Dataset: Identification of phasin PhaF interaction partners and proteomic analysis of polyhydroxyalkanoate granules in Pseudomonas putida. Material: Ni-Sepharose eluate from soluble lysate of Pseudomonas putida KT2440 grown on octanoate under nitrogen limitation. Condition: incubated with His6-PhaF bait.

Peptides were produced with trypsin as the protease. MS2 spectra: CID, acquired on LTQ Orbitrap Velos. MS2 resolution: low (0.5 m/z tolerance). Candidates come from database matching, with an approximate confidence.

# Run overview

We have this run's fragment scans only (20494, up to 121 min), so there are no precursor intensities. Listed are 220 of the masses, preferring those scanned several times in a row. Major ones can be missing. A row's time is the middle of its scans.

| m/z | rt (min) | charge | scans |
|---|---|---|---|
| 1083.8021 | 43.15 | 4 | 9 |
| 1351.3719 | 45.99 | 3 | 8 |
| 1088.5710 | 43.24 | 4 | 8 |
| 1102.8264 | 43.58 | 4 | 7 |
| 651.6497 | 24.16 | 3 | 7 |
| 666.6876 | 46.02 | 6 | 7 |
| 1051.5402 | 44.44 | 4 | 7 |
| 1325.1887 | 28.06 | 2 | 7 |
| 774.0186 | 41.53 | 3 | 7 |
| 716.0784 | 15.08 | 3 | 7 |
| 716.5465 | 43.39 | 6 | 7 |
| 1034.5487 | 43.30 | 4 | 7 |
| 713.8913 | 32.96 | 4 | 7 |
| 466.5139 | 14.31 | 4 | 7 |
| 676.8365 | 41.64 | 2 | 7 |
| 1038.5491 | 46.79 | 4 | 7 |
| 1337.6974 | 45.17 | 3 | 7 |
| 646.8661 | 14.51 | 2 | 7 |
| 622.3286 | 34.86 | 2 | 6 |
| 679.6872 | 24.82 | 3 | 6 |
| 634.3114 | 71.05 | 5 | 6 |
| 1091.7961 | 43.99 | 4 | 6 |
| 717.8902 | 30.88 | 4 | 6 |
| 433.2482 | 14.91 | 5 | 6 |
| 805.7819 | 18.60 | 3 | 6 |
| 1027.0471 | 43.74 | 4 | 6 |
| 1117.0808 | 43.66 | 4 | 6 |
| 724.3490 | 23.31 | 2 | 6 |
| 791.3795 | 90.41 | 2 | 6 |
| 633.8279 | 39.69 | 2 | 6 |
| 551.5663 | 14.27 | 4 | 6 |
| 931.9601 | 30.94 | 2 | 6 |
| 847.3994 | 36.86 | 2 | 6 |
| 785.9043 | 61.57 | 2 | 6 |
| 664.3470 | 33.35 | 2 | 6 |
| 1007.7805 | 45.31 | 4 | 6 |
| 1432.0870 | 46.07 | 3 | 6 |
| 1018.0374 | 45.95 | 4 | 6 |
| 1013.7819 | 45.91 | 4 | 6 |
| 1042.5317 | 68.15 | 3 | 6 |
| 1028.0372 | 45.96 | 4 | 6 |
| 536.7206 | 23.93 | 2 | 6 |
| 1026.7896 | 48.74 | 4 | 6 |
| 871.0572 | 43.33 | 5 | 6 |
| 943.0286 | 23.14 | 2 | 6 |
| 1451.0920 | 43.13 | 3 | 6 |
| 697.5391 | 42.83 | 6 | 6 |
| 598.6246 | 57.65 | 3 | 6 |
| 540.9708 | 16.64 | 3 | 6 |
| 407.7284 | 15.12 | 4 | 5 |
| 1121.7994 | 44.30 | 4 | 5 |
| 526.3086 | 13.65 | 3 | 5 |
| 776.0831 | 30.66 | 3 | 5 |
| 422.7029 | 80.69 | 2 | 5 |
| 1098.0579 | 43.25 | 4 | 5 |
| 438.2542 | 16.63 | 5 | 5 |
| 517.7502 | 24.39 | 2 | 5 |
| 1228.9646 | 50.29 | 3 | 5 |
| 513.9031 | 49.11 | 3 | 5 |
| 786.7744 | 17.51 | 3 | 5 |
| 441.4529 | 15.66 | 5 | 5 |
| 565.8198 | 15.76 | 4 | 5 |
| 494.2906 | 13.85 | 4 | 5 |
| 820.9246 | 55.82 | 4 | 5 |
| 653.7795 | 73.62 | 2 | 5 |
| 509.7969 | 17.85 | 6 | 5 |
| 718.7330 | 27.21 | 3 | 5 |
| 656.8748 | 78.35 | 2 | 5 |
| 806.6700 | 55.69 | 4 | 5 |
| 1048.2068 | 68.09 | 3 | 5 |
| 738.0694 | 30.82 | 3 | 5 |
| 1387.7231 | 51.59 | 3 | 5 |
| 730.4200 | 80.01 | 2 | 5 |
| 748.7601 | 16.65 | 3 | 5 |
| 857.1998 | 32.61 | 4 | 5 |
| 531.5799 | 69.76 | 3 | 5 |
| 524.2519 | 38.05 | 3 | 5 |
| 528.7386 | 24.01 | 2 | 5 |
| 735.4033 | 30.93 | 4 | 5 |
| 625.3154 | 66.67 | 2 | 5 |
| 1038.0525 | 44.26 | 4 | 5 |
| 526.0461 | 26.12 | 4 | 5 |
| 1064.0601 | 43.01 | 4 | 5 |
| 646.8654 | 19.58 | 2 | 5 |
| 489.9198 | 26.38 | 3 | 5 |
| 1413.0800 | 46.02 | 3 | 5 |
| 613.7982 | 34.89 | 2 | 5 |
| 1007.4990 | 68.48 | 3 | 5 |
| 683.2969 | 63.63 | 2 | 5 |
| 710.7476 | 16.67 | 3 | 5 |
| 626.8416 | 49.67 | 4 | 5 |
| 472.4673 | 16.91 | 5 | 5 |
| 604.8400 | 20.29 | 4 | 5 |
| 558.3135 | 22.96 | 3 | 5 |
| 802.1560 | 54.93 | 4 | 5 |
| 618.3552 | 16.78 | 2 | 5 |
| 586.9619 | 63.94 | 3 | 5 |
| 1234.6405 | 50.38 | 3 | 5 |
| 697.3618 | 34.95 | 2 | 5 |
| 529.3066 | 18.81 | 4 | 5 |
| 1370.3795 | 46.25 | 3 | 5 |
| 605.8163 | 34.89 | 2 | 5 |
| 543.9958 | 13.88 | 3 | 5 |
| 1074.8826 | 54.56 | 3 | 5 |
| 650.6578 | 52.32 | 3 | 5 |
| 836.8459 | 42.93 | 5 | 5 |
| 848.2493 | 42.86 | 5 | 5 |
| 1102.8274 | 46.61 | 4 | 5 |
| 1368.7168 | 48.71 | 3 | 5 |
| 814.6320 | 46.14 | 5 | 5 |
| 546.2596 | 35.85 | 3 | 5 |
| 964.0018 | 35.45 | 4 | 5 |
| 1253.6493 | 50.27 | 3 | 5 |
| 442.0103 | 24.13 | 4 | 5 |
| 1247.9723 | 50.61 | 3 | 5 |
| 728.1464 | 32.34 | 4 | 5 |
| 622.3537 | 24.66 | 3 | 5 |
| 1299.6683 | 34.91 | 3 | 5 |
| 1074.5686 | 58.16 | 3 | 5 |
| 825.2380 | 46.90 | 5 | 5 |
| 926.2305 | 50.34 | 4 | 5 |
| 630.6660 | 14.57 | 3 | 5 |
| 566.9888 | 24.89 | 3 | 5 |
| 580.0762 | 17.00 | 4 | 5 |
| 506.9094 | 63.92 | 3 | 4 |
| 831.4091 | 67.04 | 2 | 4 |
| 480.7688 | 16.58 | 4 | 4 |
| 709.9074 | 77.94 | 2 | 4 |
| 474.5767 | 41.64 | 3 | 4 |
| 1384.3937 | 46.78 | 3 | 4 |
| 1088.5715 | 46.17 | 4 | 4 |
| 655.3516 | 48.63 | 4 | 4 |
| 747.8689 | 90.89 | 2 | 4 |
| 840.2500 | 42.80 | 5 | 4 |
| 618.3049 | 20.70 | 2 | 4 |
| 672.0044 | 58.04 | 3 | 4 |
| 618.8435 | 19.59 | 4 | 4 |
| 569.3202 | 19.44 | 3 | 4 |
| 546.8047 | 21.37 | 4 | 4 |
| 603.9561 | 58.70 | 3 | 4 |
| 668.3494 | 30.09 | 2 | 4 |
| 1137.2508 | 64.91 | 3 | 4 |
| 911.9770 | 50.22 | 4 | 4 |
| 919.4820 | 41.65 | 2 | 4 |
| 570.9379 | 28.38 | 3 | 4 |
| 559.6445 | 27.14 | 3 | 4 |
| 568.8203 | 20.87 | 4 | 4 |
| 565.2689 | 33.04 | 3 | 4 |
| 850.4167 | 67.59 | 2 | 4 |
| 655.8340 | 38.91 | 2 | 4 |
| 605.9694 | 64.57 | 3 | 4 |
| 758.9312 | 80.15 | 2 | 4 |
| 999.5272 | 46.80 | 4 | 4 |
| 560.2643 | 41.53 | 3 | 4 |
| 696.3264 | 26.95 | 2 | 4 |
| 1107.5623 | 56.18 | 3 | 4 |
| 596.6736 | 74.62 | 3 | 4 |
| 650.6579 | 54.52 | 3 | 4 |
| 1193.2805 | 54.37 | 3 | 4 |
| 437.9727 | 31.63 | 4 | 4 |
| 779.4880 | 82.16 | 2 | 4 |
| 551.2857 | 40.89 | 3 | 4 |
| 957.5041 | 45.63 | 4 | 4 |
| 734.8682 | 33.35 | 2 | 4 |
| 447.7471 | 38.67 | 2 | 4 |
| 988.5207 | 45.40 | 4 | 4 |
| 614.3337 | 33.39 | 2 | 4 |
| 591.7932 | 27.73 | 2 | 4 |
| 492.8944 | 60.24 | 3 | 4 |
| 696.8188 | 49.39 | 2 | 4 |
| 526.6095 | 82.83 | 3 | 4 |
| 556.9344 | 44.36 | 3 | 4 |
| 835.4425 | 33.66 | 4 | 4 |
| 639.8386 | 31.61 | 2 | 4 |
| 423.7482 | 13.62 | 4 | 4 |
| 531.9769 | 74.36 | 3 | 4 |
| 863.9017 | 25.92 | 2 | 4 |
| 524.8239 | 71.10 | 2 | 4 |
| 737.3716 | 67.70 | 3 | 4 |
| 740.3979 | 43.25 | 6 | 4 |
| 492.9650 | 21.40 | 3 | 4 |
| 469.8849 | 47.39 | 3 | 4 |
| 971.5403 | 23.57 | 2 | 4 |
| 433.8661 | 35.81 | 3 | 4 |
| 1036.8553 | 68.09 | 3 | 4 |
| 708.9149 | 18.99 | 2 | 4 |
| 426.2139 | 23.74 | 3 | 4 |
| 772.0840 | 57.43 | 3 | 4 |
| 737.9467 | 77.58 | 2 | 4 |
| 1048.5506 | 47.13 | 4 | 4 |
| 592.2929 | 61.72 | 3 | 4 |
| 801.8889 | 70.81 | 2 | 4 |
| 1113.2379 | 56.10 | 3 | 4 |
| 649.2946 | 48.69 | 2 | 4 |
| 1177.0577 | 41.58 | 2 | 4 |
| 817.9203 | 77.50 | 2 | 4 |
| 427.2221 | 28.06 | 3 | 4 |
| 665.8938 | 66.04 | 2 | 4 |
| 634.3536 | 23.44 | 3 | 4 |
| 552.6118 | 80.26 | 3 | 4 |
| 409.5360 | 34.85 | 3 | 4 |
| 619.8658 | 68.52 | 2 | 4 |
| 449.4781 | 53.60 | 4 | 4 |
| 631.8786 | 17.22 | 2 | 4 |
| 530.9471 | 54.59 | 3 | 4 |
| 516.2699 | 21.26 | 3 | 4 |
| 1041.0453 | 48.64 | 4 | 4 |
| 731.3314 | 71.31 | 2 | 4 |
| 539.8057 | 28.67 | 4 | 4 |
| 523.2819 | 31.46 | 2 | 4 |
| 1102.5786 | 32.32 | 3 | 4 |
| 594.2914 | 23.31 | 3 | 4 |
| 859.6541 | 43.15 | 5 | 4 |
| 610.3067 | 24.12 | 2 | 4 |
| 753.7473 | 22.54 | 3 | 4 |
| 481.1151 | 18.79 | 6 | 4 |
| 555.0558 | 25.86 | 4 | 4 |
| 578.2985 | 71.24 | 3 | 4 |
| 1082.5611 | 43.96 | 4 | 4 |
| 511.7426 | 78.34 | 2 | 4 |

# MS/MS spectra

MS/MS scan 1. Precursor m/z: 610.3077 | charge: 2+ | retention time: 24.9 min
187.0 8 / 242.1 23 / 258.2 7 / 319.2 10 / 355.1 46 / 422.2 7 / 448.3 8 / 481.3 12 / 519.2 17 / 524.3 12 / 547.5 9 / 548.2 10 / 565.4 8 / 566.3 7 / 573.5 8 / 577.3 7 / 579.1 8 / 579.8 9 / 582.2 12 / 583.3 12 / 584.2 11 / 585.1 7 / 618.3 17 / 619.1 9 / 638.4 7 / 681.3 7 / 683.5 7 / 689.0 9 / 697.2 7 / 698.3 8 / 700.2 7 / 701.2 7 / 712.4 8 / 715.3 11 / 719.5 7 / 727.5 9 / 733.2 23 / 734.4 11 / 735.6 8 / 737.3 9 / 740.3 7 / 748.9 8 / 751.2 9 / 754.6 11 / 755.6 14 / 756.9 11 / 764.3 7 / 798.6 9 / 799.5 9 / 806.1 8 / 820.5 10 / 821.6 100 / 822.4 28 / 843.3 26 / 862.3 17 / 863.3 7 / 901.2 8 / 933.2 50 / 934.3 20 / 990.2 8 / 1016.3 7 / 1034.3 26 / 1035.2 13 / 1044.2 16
Proposed peptide: (cam)-KTAEDVAETAK
Probability correct: 0.80
Other contenders: K(cam)TAEDVAETAK (0.10)
Source protein: Polyhydroxyalkanoate granule-associated protein GA2 (PP_5007, Q88D21)
Marked peaks, taking the likeliest candidate:
mz,ion
319.2,y_3
448.3,y_4
519.2,y_5
618.3,y_6
733.2,y_7
862.3,y_8
933.2,y_9
1034.3,y_10
701.2,b_6
901.2,b_8
715.3,y_7-H2O
1016.3,y_10-H2O
619.1,y_6 13C
734.4,y_7 13C
863.3,y_8 13C
934.3,y_9 13C
1035.2,y_10 13C

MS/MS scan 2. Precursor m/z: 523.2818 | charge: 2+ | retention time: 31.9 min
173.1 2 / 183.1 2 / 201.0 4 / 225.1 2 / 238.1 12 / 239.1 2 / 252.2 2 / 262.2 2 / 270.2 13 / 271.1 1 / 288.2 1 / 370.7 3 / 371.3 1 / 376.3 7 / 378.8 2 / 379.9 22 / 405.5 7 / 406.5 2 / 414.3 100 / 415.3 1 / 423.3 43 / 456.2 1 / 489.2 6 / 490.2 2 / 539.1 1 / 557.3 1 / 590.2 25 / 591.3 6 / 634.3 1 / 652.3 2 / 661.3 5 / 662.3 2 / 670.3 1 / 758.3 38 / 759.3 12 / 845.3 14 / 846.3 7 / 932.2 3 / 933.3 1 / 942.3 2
Proposed peptide: LSSPATLNSR
Probability correct: 0.99
Source protein: Trypsin (P00761, Sus scrofa), a common contaminant
Marked peaks:
mz,ion
376.3,y_3
489.2,y_4
590.2,y_5
661.3,y_6
758.3,y_7
379.9,y_7 2+
845.3,y_8
423.3,y_8 2+
932.2,y_9
201.0,b_2
370.7,y_7-H2O 2+
414.3,y_8-H2O 2+
183.1,b_2-H2O
270.2,b_3-H2O
490.2,y_4 13C
591.3,y_5 13C
662.3,y_6 13C
759.3,y_7 13C
846.3,y_8 13C
933.3,y_9 13C

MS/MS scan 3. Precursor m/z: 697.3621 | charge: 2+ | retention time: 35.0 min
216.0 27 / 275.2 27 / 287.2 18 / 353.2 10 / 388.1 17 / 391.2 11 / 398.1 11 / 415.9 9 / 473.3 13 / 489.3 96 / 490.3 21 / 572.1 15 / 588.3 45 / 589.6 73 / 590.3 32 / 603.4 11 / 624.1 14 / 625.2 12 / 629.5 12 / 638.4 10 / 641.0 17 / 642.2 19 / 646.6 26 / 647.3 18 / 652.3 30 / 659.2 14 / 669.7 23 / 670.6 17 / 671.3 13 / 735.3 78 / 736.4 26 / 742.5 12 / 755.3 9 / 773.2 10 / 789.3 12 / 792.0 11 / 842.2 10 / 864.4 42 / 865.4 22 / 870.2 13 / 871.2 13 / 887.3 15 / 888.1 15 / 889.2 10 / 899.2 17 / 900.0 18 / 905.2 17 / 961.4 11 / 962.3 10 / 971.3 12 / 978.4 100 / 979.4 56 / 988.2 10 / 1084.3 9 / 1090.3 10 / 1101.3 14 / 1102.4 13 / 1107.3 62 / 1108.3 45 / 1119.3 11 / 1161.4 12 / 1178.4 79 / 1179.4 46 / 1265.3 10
Proposed peptide: TNAENEFVTIKK
Probability correct: 0.99
Source protein: Keratin, type II cytoskeletal 1 (KRT1, P04264, Homo sapiens) (or a close relative), a common contaminant
Marked peaks:
mz,ion
275.2,y_2
489.3,y_4
588.3,y_5
735.3,y_6
864.4,y_7
978.4,y_8
1107.3,y_9
1178.4,y_10
589.6,y_10 2+
216.0,b_2
415.9,b_4
659.2,b_6
905.2,b_8
1119.3,b_10
961.4,y_8-NH3
398.1,b_4-H2O
642.2,b_6-NH3
887.3,b_8-H2O
388.1,y_3 or a_4
490.3,y_4 13C
736.4,y_6 13C
865.4,y_7 13C
979.4,y_8 13C
1108.3,y_9 13C
1179.4,y_10 13C

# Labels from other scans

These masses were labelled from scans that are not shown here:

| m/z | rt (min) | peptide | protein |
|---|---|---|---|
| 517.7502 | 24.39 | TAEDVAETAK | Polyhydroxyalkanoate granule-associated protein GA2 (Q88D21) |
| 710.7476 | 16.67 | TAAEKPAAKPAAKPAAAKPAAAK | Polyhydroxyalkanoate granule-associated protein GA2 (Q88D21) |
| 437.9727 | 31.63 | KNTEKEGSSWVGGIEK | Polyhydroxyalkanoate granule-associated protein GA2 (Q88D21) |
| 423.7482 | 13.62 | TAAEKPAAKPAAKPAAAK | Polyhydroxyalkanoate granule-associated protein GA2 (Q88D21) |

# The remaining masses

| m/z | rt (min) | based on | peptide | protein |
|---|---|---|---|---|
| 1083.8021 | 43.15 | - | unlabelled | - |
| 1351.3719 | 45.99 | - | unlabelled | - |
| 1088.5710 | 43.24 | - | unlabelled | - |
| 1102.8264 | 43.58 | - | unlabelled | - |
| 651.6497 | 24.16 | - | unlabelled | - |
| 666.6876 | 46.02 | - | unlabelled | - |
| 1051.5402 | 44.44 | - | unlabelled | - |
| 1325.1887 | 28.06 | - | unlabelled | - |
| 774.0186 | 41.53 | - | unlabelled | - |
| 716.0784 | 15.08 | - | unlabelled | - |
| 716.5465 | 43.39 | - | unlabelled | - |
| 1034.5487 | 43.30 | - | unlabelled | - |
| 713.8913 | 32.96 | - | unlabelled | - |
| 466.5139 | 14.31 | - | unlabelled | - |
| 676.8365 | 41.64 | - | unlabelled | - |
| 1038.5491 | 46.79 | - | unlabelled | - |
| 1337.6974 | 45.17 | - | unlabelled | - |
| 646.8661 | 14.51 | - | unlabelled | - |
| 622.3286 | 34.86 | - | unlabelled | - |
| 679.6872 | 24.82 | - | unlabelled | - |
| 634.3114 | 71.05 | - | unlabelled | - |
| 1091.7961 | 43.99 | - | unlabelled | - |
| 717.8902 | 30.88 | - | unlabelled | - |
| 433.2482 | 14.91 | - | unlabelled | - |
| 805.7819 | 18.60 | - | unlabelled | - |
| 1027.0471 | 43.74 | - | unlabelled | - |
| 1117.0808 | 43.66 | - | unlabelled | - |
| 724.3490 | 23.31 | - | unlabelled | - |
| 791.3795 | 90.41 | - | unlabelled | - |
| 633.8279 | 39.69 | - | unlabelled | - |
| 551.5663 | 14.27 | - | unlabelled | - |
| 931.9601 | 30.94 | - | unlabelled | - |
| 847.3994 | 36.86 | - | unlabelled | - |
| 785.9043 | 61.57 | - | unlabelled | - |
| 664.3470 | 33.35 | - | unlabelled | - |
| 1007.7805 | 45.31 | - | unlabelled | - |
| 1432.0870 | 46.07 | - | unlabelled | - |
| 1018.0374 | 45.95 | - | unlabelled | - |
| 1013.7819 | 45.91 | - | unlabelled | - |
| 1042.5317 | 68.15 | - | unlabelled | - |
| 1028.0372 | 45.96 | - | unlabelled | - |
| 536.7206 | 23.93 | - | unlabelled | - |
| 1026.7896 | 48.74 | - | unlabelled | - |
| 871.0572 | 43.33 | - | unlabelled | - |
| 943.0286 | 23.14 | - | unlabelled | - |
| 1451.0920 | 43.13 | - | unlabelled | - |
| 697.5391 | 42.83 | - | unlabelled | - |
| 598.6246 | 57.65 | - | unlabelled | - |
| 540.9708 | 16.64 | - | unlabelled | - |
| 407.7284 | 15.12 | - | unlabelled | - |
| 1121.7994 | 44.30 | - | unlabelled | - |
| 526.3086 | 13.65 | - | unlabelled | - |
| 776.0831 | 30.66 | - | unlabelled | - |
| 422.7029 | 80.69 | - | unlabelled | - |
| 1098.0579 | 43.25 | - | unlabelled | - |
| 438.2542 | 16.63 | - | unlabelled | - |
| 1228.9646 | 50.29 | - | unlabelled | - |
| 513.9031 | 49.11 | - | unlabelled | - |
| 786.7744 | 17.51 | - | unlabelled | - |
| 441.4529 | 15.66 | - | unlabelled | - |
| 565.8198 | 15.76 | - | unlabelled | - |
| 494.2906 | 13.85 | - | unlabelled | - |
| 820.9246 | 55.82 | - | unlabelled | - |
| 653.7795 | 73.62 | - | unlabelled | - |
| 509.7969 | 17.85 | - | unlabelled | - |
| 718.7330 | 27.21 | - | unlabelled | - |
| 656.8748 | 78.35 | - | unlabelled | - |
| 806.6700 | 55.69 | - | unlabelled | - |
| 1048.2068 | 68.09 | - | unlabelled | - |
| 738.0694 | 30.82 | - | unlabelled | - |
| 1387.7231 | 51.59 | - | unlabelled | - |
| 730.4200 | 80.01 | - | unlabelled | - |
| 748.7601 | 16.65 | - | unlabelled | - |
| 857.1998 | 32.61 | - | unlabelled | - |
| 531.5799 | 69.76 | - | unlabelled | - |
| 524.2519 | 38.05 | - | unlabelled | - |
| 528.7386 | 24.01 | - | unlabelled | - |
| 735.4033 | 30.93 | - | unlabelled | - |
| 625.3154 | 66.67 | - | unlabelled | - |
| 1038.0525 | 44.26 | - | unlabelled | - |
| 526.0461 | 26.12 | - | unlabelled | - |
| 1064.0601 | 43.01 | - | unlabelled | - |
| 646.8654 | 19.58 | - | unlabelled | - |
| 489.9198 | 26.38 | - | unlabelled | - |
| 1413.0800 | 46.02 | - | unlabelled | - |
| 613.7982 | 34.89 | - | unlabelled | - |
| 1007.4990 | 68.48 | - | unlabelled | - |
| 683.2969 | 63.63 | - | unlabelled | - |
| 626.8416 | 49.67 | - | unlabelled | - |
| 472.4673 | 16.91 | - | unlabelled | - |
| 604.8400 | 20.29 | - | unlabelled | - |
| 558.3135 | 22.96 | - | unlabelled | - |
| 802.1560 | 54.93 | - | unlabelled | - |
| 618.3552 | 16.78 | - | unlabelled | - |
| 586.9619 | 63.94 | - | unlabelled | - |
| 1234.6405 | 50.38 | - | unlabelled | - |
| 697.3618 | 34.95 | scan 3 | TNAENEFVTIKK | KRT1 of Homo sapiens (or a close relative), a contaminant |
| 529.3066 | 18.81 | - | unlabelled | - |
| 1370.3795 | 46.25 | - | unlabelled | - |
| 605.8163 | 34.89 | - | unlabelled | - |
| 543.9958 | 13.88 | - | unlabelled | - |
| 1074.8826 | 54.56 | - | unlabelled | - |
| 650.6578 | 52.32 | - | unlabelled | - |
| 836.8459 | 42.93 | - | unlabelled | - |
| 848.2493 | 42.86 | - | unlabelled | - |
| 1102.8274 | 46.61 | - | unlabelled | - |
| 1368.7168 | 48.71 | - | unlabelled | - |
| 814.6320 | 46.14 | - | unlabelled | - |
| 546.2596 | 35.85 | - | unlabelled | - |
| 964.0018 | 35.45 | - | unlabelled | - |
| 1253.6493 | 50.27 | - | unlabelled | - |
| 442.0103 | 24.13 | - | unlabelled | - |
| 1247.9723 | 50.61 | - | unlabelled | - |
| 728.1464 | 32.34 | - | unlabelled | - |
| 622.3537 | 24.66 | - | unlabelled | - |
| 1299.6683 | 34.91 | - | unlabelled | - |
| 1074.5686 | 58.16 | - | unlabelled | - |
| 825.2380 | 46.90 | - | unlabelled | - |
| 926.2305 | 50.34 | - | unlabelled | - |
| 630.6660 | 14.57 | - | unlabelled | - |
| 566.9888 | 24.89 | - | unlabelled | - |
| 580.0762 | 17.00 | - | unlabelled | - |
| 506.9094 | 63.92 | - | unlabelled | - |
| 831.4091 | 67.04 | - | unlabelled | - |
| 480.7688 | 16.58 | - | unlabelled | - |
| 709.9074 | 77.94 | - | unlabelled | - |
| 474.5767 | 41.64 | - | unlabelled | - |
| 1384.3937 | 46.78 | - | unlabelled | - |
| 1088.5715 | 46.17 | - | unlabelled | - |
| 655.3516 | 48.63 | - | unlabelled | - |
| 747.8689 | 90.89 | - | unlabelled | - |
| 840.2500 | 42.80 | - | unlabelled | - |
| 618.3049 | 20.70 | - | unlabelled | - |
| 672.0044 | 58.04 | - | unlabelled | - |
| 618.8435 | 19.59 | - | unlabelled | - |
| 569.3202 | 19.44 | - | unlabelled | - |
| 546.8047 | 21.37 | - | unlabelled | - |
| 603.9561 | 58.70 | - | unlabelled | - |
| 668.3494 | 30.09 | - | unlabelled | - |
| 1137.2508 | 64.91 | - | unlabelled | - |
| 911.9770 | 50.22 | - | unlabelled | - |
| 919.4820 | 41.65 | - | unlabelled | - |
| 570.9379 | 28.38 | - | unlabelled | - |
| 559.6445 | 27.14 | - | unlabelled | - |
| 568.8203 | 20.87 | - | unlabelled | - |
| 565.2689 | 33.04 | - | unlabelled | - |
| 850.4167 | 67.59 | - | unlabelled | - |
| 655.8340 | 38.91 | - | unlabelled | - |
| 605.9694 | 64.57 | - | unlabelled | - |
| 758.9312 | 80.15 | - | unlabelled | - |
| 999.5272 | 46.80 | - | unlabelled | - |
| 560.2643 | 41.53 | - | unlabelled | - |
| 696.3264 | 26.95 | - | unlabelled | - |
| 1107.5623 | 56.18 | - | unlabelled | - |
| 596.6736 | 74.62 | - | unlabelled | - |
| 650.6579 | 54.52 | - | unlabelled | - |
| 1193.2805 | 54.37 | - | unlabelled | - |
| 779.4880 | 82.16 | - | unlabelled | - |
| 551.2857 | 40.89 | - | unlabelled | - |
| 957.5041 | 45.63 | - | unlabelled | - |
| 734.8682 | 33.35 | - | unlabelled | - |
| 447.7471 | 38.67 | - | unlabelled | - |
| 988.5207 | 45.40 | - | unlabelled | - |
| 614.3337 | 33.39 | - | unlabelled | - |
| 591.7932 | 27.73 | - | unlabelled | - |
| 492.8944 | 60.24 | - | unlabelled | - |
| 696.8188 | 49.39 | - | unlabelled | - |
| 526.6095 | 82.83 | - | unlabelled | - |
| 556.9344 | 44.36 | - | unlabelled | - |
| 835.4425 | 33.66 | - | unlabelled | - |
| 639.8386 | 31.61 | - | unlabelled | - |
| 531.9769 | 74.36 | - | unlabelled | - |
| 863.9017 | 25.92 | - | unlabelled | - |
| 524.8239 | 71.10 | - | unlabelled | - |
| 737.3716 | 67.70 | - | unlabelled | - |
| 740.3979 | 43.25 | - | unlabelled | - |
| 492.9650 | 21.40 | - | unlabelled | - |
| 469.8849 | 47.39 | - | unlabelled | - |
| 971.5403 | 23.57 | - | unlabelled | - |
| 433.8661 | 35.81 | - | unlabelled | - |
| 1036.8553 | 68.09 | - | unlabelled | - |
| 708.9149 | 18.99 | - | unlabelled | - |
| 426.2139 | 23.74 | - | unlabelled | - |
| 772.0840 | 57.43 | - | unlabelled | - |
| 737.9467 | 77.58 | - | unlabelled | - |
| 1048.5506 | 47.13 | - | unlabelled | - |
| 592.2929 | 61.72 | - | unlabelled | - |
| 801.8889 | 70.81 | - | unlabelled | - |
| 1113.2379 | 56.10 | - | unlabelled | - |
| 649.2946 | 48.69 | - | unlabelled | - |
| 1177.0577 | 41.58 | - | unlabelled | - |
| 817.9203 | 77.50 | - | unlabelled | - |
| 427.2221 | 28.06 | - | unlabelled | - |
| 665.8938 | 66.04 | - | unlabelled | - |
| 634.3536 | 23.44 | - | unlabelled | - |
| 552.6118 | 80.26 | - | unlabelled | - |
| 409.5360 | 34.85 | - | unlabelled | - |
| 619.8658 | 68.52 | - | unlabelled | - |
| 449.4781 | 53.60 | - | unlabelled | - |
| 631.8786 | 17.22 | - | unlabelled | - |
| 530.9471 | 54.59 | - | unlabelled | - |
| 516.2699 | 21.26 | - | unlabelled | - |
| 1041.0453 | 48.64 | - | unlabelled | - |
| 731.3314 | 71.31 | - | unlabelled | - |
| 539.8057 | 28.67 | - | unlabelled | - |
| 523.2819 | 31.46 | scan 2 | LSSPATLNSR | Trypsin (P00761) of Sus scrofa, a contaminant |
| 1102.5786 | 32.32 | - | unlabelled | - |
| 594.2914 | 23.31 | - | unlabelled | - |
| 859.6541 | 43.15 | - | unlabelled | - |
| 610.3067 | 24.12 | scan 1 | (cam)-KTAEDVAETAK (site uncertain) | Polyhydroxyalkanoate granule-associated protein GA2 (Q88D21) |
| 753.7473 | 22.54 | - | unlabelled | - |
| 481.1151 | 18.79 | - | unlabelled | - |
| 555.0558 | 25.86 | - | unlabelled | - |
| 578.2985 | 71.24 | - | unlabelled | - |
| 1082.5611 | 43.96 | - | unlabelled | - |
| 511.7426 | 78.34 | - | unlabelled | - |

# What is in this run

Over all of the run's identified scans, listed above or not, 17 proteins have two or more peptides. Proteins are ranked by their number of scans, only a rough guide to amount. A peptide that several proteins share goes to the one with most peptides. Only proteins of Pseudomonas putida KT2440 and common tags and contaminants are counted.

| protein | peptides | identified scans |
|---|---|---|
| Polyhydroxyalkanoate granule-associated protein GA2 (PP_5007, Q88D21) | 54 | 896 |
| Keratin, type II cytoskeletal 1 (KRT1, P04264, Homo sapiens), a common contaminant | 35 | 76 |
| Keratin, type II cytoskeletal 2 epidermal (KRT2, P35908, Homo sapiens), a common contaminant | 27 | 58 |
| Keratin, type I cytoskeletal 10 (KRT10, P13645, Homo sapiens), a common contaminant | 28 | 57 |
| Poly granule-associated protein (PP_5008, Q88D20) | 15 | 37 |
| Trypsin (P00761, Sus scrofa), a common contaminant | 7 | 30 |
| Keratin, type I cytoskeletal 9 (KRT9, P35527, Homo sapiens), a common contaminant | 13 | 19 |
| Keratin, type II cytoskeletal 5 (KRT5, P13647, Homo sapiens), a common contaminant | 11 | 12 |
| Transcriptional regulator, TetR family (PP_5006, Q88D22) | 4 | 10 |
| tRNA (cytidine/uridine-2'-O-)-methyltransferase TrmJ (trmJ, Q88PL1) | 5 | 9 |
| Keratin, type I cytoskeletal 16 (KRT16, P08779, Homo sapiens), a common contaminant | 5 | 5 |
| Keratin, type I cytoskeletal 14 (KRT14, P02533, Homo sapiens), a common contaminant | 4 | 5 |
| Transcriptional regulator (Pput_0215, A5VWY0) | 2 | 5 |
| Electron transfer flavoprotein-ubiquinone oxidoreductase (PP_4203, Q88F95) | 2 | 4 |
| Large ribosomal subunit protein uL2 (rplB, Q88QN2) | 2 | 3 |
| ATP synthase subunit beta (atpD, Q88BX4) | 2 | 2 |
| Filaggrin-2 (FLG2, Q5D862, Homo sapiens), a common contaminant | 2 | 2 |